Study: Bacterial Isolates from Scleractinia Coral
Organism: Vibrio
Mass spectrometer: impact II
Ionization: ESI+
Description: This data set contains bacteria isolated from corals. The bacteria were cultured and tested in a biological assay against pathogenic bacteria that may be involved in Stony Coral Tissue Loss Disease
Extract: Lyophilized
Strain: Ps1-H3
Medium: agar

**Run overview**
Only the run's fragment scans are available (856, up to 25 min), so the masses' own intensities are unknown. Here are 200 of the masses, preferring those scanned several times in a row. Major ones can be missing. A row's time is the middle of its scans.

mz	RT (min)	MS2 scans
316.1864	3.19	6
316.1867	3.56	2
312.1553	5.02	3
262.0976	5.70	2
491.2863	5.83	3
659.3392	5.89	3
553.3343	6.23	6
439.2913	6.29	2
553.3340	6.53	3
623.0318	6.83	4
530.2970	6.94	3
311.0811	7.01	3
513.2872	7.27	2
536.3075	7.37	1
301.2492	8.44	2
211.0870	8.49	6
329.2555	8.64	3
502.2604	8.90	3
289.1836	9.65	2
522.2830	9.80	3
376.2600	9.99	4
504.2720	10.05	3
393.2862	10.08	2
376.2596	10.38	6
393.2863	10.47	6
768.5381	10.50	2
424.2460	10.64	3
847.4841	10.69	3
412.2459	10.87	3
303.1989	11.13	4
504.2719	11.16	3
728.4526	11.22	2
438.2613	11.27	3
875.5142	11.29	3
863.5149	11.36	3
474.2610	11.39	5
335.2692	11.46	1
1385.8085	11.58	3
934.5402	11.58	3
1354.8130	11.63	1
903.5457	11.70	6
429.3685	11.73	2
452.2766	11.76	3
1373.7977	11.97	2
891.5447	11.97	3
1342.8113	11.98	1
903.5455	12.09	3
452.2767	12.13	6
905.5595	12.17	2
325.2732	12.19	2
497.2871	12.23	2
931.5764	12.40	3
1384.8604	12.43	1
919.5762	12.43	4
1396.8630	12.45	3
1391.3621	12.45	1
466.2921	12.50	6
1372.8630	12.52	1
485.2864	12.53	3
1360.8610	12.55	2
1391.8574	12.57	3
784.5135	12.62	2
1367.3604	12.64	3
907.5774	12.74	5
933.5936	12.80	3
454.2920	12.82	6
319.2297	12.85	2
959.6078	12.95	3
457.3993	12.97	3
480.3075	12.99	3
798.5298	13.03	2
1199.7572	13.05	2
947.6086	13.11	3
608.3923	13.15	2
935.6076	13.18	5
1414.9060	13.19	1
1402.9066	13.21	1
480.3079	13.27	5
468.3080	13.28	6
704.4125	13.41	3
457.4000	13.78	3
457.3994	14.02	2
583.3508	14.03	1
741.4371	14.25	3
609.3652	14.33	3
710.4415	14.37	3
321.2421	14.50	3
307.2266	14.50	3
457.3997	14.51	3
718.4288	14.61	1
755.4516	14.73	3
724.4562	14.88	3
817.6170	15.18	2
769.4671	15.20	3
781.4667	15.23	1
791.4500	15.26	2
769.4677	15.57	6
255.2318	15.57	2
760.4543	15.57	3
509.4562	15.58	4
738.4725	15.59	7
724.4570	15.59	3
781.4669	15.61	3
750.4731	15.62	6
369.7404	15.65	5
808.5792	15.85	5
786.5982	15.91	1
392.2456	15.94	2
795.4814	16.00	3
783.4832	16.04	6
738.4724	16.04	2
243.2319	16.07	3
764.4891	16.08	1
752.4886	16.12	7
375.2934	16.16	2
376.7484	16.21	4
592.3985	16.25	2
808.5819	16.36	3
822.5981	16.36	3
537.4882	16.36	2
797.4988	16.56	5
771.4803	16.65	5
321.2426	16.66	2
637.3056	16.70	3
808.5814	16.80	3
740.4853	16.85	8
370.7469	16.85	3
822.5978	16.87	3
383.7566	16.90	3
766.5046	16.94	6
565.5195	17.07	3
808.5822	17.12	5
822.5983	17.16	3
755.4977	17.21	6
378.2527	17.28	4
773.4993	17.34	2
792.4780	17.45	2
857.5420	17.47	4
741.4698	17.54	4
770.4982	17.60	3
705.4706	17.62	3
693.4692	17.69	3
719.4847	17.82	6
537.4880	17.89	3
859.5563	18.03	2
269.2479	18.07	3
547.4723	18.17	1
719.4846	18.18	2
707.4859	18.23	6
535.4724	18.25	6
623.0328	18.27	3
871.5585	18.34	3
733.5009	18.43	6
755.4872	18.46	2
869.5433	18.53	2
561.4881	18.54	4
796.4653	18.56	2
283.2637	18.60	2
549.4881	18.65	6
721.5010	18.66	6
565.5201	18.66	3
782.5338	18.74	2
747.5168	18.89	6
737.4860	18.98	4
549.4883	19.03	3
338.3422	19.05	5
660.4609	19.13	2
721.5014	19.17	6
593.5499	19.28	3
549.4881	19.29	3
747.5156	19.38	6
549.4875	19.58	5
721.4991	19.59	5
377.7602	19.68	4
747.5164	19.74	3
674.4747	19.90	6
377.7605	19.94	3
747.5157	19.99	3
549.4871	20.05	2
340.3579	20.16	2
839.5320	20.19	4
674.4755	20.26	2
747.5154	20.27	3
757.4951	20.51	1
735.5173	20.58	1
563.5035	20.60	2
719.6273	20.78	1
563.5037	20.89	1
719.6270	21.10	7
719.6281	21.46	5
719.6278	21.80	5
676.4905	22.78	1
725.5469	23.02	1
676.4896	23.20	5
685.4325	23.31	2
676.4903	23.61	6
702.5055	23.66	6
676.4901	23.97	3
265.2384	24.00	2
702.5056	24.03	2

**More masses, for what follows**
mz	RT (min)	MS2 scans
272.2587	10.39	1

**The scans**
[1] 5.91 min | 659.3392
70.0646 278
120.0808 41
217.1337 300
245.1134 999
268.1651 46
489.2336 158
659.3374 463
Likely CC(NC(=O)C(N)C(C)C)C(=O)N1CCCC1C(=O)NC(Cc1ccccc1)C(=O)N1CCCC1C(=O)NC(CCC(=O)O)C(=O)O or a close isomer (C32H46N6O9, [M+H]+). Likely class: Carboxylic acids and derivatives.
Peak assignments:
659.3374 C32H47N6O9+ precursor
489.2336 C24H33N4O7+
268.1651 C13H22N3O3+
217.1337 C13H17N2O+
120.0808 C8H10N+
70.0646 C4H8N+

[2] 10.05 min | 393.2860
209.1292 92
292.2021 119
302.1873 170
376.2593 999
[M+NH4]+ of C21H33N3O3; best candidate, uncertain: CC(C)(C)C(=O)Nc1cc(NC(=O)C(C)(C)C)cc(NC(=O)C(C)(C)C)c1. Likely class: Benzene and substituted derivatives.
Ranked candidates for C21H33N3O3 [M+NH4]+:
CC(C)(C)C(=O)Nc1cc(NC(=O)C(C)(C)C)cc(NC(=O)C(C)(C)C)c1 0.65
N-[3,5-bis(2-methylbutanoylamino)phenyl]-2-methylbutanamide, CCC(C)C(=O)Nc1cc(NC(=O)C(C)CC)cc(NC(=O)C(C)CC)c1 0.05
not listed 0.30
Peak assignments:
376.2593 C21H34N3O3+
302.1873 C19H26O3+•
292.2021 C16H26N3O2+
209.1292 C11H17N2O2+

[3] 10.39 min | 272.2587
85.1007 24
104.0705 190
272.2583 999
Likely 2-(Dodecyldimethylammonio)acetate, CCCCCCCCCCCC[N+](C)(C)CC(=O)[O-] or a close isomer (C16H33NO2, [M+H]+). Likely class: Carboxylic acids and derivatives.
Peak assignments:
272.2583 C16H34NO2+ precursor
104.0705 C4H10NO2+
85.1007 C6H13+

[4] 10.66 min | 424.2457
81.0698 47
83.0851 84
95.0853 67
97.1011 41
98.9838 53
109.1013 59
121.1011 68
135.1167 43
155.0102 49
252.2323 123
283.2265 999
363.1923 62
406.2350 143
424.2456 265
lysophosphatidylethanolamine; LPE 14:1; C19H38NO7P; [M+H]+.
Peak assignments:
424.2456 C19H39NO7P+ precursor
406.2350 C19H37NO6P+
363.1923 C17H32O6P+
283.2265 C17H31O3+
252.2323 C16H30NO+
155.0102 C3H8O5P+
135.1167 C10H15+
121.1011 C9H13+
109.1013 C8H13+
98.9838 H4O4P+
97.1011 C7H13+
95.0853 C7H11+
83.0851 C6H11+
81.0698 C6H9+

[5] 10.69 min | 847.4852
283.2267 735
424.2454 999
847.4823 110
Appears at about the same time as scan 4, and together they fit one molecule, C19H38NO7P, as [M+H]+ there and [2M+H]+ here. Likely the lipid LPE 14:1 (C19H38NO7P, [2M+H]+). Another ion of the same compound would help confirm this.
Peak assignments:
847.4823 C38H77N2O14P2+ precursor
424.2454 C19H39NO7P+
283.2267 C17H31O3+

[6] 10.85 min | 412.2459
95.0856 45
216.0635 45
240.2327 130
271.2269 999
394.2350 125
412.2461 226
Fragments are those of a lysophosphatidylethanolamine. Mass fits LPE 13:0, C18H38NO7P, as [M+H]+.
Peak assignments:
412.2461 C18H39NO7P+ precursor
394.2350 C18H37NO6P+
271.2269 C16H31O3+
240.2327 C15H30NO+
216.0635 C5H15NO6P+
95.0856 C7H11+

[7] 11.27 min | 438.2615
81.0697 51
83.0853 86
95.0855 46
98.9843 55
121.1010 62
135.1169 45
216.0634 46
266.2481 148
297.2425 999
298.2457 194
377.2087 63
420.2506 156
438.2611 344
[M+H]+ of LPE 15:1, C20H40NO7P (rule-based lipid annotation).
Peak assignments:
438.2611 C20H41NO7P+ precursor
420.2506 C20H39NO6P+
377.2087 C18H34O6P+
297.2425 C18H33O3+
266.2481 C17H32NO+
216.0634 C5H15NO6P+
135.1169 C10H15+
121.1010 C9H13+
98.9843 H4O4P+
95.0855 C7H11+
83.0853 C6H11+
81.0697 C6H9+

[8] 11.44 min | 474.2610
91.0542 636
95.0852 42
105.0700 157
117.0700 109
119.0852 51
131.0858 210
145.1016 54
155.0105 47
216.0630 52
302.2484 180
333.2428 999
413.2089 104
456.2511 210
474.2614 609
Level 3: LPE 18:4 | C23H40NO7P | [M+H]+.
Peak assignments:
474.2614 C23H41NO7P+ precursor
456.2511 C23H39NO6P+
413.2089 C21H34O6P+
333.2428 C21H33O3+
302.2484 C20H32NO+
216.0630 C5H15NO6P+
155.0105 C3H8O5P+
145.1016 C11H13+
131.0858 C10H11+
119.0852 C9H11+
117.0700 C9H9+
105.0700 C8H9+
95.0852 C7H11+
91.0542 C7H7+

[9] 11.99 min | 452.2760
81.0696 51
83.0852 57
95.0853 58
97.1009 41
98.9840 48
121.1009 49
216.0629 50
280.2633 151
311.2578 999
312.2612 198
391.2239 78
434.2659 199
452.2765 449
Level 3: LPE 16:1 | C21H42NO7P | [M+H]+.
Peak assignments:
452.2765 C21H43NO7P+ precursor
434.2659 C21H41NO6P+
391.2239 C19H36O6P+
311.2578 C19H35O3+
280.2633 C18H34NO+
216.0629 C5H15NO6P+
121.1009 C9H13+
98.9840 H4O4P+
97.1009 C7H13+
95.0853 C7H11+
83.0852 C6H11+
81.0696 C6H9+

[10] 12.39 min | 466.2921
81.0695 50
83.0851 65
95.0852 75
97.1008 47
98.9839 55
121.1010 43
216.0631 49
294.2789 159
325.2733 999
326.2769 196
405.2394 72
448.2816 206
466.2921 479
Level 3: LPE 17:1 | C22H44NO7P | [M+H]+.
Peak assignments:
466.2921 C22H45NO7P+ precursor
448.2816 C22H43NO6P+
405.2394 C20H38O6P+
325.2733 C20H37O3+
294.2789 C19H36NO+
216.0631 C5H15NO6P+
121.1010 C9H13+
98.9839 H4O4P+
97.1008 C7H13+
95.0852 C7H11+
83.0851 C6H11+
81.0695 C6H9+

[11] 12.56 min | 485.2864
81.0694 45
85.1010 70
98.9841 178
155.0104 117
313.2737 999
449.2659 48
Tentatively the lipid LPG 16:0 (C22H45O9P, [M+H]+).
Peak assignments:
449.2659 C22H42O7P+
313.2737 C19H37O3+
155.0104 C3H8O5P+
98.9841 H4O4P+
85.1010 C6H13+
81.0694 C6H9+

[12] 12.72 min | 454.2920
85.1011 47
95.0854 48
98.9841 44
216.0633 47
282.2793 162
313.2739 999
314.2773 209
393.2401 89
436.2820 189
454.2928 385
lysophosphatidylethanolamine; LPE 16:0; C21H44NO7P; [M+H]+.
Peak assignments:
454.2928 C21H45NO7P+ precursor
436.2820 C21H43NO6P+
393.2401 C19H38O6P+
313.2739 C19H37O3+
282.2793 C18H36NO+
216.0633 C5H15NO6P+
98.9841 H4O4P+
95.0854 C7H11+
85.1011 C6H13+

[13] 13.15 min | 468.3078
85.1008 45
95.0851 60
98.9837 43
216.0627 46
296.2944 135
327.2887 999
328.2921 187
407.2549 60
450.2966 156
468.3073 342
LPE 17:0, C22H46NO7P, [M+H]+; lysophosphatidylethanolamine by its class-specific fragments.
Peak assignments:
468.3073 C22H47NO7P+ precursor
450.2966 C22H45NO6P+
407.2549 C20H40O6P+
327.2887 C20H39O3+
296.2944 C19H38NO+
216.0627 C5H15NO6P+
98.9837 H4O4P+
95.0851 C7H11+
85.1008 C6H13+

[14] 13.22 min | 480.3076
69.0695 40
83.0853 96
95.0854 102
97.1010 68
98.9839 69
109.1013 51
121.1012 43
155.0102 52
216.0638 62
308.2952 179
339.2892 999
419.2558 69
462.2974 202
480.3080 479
LPE 18:1, C23H46NO7P, [M+H]+; lysophosphatidylethanolamine by its class-specific fragments.
Peak assignments:
480.3080 C23H47NO7P+ precursor
462.2974 C23H45NO6P+
419.2558 C21H40O6P+
339.2892 C21H39O3+
308.2952 C20H38NO+
216.0638 C5H15NO6P+
155.0102 C3H8O5P+
121.1012 C9H13+
109.1013 C8H13+
98.9839 H4O4P+
97.1010 C7H13+
95.0854 C7H11+
83.0853 C6H11+
69.0695 C5H9+

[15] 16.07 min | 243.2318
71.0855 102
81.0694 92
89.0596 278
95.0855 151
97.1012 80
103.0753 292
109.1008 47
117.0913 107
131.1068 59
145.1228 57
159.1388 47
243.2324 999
Likely Pentadecanoic acid, CCCCCCCCCCCCCCC(=O)O or a close isomer (C15H30O2, [M+H]+).
Ranked candidates for C15H30O2 [M+H]+:
Pentadecanoic acid, CCCCCCCCCCCCCCC(=O)O 0.39
Methyl tetradecanoate, CCCCCCCCCCCCCC(=O)OC 0.07
not listed 0.54
Peak assignments:
243.2324 C15H31O2+ precursor
159.1388 C9H19O2+
145.1228 C8H17O2+
131.1068 C7H15O2+
117.0913 C6H13O2+
109.1008 C8H13+
103.0753 C5H11O2+
97.1012 C7H13+
95.0855 C7H11+
81.0694 C6H9+
71.0855 C5H11+

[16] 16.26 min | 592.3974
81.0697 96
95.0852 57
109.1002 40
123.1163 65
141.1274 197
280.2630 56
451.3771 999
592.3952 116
PE 25:1, C30H58NO8P, [M+H]+; phosphatidylethanolamine by its class-specific fragments.
Peak assignments:
592.3952 C30H59NO8P+ precursor
451.3771 C28H51O4+
280.2630 C18H34NO+
141.1274 C9H17O+
123.1163 C9H15+
109.1002 C8H13+
95.0852 C7H11+
81.0697 C6H9+

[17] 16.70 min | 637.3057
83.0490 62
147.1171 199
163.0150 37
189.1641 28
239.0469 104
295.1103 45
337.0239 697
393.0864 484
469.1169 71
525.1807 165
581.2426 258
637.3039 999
[M+H]+ of C33H50O8P2; best candidate, uncertain: CC(C)(C)c1ccc(OP2(=O)OCC3(CO2)COP(=O)(Oc2ccc(C(C)(C)C)cc2C(C)(C)C)OC3)c(C(C)(C)C)c1.
Ranked candidates for C33H50O8P2 [M+H]+:
CC(C)(C)c1ccc(OP2(=O)OCC3(CO2)COP(=O)(Oc2ccc(C(C)(C)C)cc2C(C)(C)C)OC3)c(C(C)(C)C)c1 0.64
not listed 0.36
Peak assignments:
637.3039 C33H51O8P2+ precursor
581.2426 C29H43O8P2+
525.1807 C25H35O8P2+
469.1169 C21H27O8P2+
393.0864 C15H23O8P2+
337.0239 C11H15O8P2+
239.0469 C11H12O4P+
189.1641 C14H21+
163.0150 C5H8O4P+
147.1171 C11H15+
83.0490 C5H7O+

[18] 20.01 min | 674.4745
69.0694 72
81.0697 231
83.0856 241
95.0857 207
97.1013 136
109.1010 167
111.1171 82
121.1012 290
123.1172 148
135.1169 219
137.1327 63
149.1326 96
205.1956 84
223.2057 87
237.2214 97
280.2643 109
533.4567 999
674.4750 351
[M+H]+ of PE 31:2, C36H68NO8P (rule-based lipid annotation).
Peak assignments:
674.4750 C36H69NO8P+ precursor
533.4567 C34H61O4+
280.2643 C18H34NO+
237.2214 C16H29O+
223.2057 C15H27O+
205.1956 C15H25+
149.1326 C11H17+
137.1327 C10H17+
135.1169 C10H15+
123.1172 C9H15+
121.1012 C9H13+
111.1171 C8H15+
109.1010 C8H13+
97.1013 C7H13+
95.0857 C7H11+
83.0856 C6H11+
81.0697 C6H9+
69.0694 C5H9+

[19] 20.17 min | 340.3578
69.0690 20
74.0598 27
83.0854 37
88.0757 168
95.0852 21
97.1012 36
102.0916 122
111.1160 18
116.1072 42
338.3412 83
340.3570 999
Tentatively Docosanamide, CCCCCCCCCCCCCCCCCCCCCC(N)=O or a related isomer (C22H45NO, [M+H]+). Likely class: Fatty Acyls.
Peak assignments:
340.3570 C22H46NO+ precursor
116.1072 C6H14NO+
111.1160 C8H15+
102.0916 C5H12NO+
97.1012 C7H13+
95.0852 C7H11+
88.0757 C4H10NO+
83.0854 C6H11+
74.0598 C3H8NO+
69.0690 C5H9+

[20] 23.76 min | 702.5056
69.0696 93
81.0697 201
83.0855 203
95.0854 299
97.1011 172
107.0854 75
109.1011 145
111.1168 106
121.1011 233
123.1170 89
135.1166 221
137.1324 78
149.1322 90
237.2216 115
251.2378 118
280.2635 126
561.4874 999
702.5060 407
[M+H]+ of PE 33:2, C38H72NO8P (rule-based lipid annotation).
Peak assignments:
702.5060 C38H73NO8P+ precursor
561.4874 C36H65O4+
280.2635 C18H34NO+
251.2378 C17H31O+
237.2216 C16H29O+
149.1322 C11H17+
137.1324 C10H17+
135.1166 C10H15+
123.1170 C9H15+
121.1011 C9H13+
111.1168 C8H15+
109.1011 C8H13+
107.0854 C8H11+
97.1011 C7H13+
95.0854 C7H11+
83.0855 C6H11+
81.0697 C6H9+
69.0696 C5H9+

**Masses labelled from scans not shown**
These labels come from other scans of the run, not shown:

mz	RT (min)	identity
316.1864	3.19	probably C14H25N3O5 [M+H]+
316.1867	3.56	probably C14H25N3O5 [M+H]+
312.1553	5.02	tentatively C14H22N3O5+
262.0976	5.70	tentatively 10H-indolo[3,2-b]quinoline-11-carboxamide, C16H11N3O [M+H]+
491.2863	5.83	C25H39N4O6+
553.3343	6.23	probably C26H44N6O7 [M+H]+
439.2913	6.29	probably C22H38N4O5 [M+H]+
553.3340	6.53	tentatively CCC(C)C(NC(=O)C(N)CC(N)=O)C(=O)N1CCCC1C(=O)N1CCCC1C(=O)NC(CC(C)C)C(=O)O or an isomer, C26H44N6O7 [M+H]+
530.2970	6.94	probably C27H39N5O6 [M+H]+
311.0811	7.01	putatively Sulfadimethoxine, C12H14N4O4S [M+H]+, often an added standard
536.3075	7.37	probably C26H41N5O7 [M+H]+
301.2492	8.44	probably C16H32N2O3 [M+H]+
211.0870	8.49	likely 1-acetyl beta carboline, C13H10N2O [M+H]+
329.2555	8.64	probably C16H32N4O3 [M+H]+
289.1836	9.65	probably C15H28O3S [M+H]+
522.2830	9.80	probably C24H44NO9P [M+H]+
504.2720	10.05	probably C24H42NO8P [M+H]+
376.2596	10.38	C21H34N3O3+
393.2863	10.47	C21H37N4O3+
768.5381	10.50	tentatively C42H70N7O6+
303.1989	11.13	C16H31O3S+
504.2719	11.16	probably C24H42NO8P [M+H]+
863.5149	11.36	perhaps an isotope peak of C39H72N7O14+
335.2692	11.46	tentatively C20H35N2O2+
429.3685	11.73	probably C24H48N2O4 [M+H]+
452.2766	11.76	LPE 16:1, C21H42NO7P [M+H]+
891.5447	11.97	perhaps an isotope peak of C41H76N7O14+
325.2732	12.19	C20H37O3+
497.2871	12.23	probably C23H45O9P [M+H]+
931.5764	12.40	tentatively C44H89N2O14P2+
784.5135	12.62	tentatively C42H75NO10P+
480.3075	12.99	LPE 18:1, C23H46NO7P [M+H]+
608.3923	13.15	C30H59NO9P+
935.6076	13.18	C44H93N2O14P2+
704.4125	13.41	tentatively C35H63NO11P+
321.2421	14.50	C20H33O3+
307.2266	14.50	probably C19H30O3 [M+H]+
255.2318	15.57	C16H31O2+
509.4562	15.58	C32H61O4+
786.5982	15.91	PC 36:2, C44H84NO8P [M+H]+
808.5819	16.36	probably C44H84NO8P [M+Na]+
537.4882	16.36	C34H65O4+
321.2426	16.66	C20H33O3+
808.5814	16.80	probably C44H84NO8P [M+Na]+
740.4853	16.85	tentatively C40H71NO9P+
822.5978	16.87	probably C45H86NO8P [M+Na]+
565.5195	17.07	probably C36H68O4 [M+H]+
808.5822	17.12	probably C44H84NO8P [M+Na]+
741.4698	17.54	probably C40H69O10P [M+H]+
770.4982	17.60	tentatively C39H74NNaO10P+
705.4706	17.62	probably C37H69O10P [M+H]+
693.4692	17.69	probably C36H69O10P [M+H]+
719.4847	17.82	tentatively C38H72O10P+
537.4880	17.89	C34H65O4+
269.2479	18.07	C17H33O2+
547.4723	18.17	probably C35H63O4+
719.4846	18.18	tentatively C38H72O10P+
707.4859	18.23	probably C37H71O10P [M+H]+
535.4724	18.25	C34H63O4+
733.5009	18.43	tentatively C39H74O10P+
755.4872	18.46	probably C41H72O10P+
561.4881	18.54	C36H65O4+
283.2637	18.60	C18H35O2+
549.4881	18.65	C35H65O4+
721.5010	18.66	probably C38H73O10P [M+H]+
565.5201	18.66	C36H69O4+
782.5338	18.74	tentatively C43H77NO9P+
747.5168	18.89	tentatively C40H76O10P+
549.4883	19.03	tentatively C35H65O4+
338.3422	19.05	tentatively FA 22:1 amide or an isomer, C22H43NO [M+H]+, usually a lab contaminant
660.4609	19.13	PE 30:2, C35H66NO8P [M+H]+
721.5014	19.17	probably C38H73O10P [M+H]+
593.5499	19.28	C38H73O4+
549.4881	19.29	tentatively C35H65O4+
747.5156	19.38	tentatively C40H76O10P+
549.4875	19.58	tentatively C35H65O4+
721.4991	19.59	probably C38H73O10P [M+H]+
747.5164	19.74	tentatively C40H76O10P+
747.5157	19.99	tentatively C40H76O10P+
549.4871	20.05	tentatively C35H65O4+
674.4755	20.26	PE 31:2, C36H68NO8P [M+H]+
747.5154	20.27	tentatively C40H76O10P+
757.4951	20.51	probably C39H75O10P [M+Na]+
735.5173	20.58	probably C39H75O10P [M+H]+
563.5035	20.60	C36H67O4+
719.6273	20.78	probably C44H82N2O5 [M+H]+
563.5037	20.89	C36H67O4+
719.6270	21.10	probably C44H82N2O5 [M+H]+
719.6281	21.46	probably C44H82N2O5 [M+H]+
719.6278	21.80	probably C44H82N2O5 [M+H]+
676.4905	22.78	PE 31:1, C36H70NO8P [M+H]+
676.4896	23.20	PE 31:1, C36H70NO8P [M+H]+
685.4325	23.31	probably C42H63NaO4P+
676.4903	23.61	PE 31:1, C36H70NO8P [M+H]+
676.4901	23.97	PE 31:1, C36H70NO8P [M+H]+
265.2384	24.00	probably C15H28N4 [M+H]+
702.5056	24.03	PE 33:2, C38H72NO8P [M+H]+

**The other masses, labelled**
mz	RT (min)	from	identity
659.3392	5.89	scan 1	likely CC(NC(=O)C(N)C(C)C)C(=O)N1CCCC1C(=O)NC(Cc1ccccc1)C(=O)N1CCCC1C(=O)NC(CCC(=O)O)C(=O)O or an isomer, C32H46N6O9 [M+H]+
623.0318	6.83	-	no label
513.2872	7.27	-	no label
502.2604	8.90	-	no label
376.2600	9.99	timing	probably [M+H]+ of the molecule that gives 393.2862 (C21H33N3O3), usually a lab contaminant
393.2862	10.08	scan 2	tentatively CC(C)(C)C(=O)Nc1cc(NC(=O)C(C)(C)C)cc(NC(=O)C(C)(C)C)c1, C21H33N3O3 [M+NH4]+, usually a lab contaminant
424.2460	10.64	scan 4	LPE 14:1, C19H38NO7P [M+H]+
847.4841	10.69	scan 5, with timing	probably [2M+H]+ of the molecule that gives 424.2460 (LPE 14:1)
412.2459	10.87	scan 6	LPE 13:0, C18H38NO7P [M+H]+
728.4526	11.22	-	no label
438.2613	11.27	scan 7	LPE 15:1, C20H40NO7P [M+H]+
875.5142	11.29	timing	probably [2M+H]+ of the molecule that gives 438.2613 (LPE 15:1)
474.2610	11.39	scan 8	LPE 18:4, C23H40NO7P [M+H]+
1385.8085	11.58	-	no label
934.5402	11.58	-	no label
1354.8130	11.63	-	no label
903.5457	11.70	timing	probably [2M+H]+ of the molecule that gives 452.2766 (LPE 16:1)
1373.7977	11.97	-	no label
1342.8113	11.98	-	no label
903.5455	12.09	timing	probably [2M+H]+ of the molecule that gives 452.2767 (LPE 16:1)
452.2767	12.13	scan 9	LPE 16:1, C21H42NO7P [M+H]+
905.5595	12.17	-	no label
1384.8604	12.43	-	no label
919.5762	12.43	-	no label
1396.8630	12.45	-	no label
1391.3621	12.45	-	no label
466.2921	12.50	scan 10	LPE 17:1, C22H44NO7P [M+H]+
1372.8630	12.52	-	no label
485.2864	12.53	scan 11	tentatively LPG 16:0, C22H45O9P [M+H]+
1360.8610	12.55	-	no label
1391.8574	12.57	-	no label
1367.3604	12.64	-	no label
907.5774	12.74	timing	probably [2M+H]+ of the molecule that gives 454.2920 (LPE 16:0)
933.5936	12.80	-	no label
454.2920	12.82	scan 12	LPE 16:0, C21H44NO7P [M+H]+
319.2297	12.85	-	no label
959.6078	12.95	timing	probably [2M+H]+ of the molecule that gives 480.3075 (LPE 18:1)
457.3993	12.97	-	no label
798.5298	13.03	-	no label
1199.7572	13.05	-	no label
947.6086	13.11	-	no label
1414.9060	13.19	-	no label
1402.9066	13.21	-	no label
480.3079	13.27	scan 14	LPE 18:1, C23H46NO7P [M+H]+
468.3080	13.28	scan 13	LPE 17:0, C22H46NO7P [M+H]+
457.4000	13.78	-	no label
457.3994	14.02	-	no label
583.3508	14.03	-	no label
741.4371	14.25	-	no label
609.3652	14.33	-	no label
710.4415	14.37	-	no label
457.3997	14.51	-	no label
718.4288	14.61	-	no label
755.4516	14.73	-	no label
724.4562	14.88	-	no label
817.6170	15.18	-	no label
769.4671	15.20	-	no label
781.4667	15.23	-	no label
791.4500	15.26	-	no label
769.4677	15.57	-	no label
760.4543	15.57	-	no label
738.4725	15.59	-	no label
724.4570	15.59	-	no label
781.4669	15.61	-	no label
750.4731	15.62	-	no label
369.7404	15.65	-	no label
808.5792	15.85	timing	probably [M+Na]+ of the molecule that gives 786.5982 (PC 36:2)
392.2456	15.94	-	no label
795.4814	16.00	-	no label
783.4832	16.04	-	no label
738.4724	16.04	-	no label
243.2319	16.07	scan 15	likely Pentadecanoic acid or an isomer, C15H30O2 [M+H]+
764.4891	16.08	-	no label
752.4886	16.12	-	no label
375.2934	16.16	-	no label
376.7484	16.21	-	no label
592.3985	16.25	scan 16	PE 25:1, C30H58NO8P [M+H]+
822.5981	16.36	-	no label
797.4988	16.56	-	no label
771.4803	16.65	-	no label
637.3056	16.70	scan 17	tentatively CC(C)(C)c1ccc(OP2(=O)OCC3(CO2)COP(=O)(Oc2ccc(C(C)(C)C)cc2C(C)(C)C)OC3)c(C(C)(C)C)c1, C33H50O8P2 [M+H]+, usually a lab contaminant
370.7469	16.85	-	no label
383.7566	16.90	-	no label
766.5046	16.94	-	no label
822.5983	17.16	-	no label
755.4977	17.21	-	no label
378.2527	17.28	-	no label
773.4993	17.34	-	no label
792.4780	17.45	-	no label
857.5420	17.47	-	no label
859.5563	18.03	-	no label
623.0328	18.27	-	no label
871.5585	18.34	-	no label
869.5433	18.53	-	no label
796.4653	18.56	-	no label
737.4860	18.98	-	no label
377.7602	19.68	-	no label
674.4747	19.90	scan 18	PE 31:2, C36H68NO8P [M+H]+
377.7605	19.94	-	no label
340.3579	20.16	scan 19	tentatively Docosanamide or an isomer, C22H45NO [M+H]+, usually a lab contaminant
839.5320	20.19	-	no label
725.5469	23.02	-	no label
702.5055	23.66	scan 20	PE 33:2, C38H72NO8P [M+H]+
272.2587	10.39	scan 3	likely 2-(Dodecyldimethylammonio)acetate or an isomer, C16H33NO2 [M+H]+, usually a lab contaminant

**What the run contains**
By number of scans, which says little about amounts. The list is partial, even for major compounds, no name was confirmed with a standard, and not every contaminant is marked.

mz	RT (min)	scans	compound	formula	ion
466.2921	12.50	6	LPE 17:1	C22H44NO7P	[M+H]+
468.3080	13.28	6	LPE 17:0	C22H46NO7P	[M+H]+
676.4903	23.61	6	PE 31:1	C36H70NO8P	[M+H]+
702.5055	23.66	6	PE 33:2	C38H72NO8P	[M+H]+
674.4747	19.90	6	PE 31:2	C36H68NO8P	[M+H]+
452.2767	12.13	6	LPE 16:1	C21H42NO7P	[M+H]+
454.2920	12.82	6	LPE 16:0	C21H44NO7P	[M+H]+
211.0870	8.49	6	likely 1-acetyl beta carboline	C13H10N2O	[M+H]+
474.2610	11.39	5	LPE 18:4	C23H40NO7P	[M+H]+
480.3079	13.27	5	LPE 18:1	C23H46NO7P	[M+H]+
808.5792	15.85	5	PC 36:2	C44H84NO8P	probably [M+Na]+
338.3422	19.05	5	tentatively FA 22:1 amide or an isomer, usually a lab contaminant	C22H43NO	[M+H]+
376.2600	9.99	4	tentatively CC(C)(C)C(=O)Nc1cc(NC(=O)C(C)(C)C)cc(NC(=O)C(C)(C)C)c1, usually a lab contaminant	C21H33N3O3	probably [M+H]+
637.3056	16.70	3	tentatively CC(C)(C)c1ccc(OP2(=O)OCC3(CO2)COP(=O)(Oc2ccc(C(C)(C)C)cc2C(C)(C)C)OC3)c(C(C)(C)C)c1, usually a lab contaminant	C33H50O8P2	[M+H]+
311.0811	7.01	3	putatively Sulfadimethoxine, often an added standard	C12H14N4O4S	[M+H]+
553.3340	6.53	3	tentatively CCC(C)C(NC(=O)C(N)CC(N)=O)C(=O)N1CCCC1C(=O)N1CCCC1C(=O)NC(CC(C)C)C(=O)O or an isomer	C26H44N6O7	[M+H]+
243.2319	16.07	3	likely Pentadecanoic acid or an isomer	C15H30O2	[M+H]+
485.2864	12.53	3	tentatively LPG 16:0	C22H45O9P	[M+H]+
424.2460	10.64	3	LPE 14:1	C19H38NO7P	[M+H]+
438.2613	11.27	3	LPE 15:1	C20H40NO7P	[M+H]+
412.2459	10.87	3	LPE 13:0	C18H38NO7P	[M+H]+
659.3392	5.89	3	likely CC(NC(=O)C(N)C(C)C)C(=O)N1CCCC1C(=O)NC(Cc1ccccc1)C(=O)N1CCCC1C(=O)NC(CCC(=O)O)C(=O)O or an isomer	C32H46N6O9	[M+H]+
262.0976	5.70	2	tentatively 10H-indolo[3,2-b]quinoline-11-carboxamide	C16H11N3O	[M+H]+
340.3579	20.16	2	tentatively Docosanamide or an isomer, usually a lab contaminant	C22H45NO	[M+H]+
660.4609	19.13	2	PE 30:2	C35H66NO8P	[M+H]+
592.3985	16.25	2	PE 25:1	C30H58NO8P	[M+H]+
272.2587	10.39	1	likely 2-(Dodecyldimethylammonio)acetate or an isomer, usually a lab contaminant	C16H33NO2	[M+H]+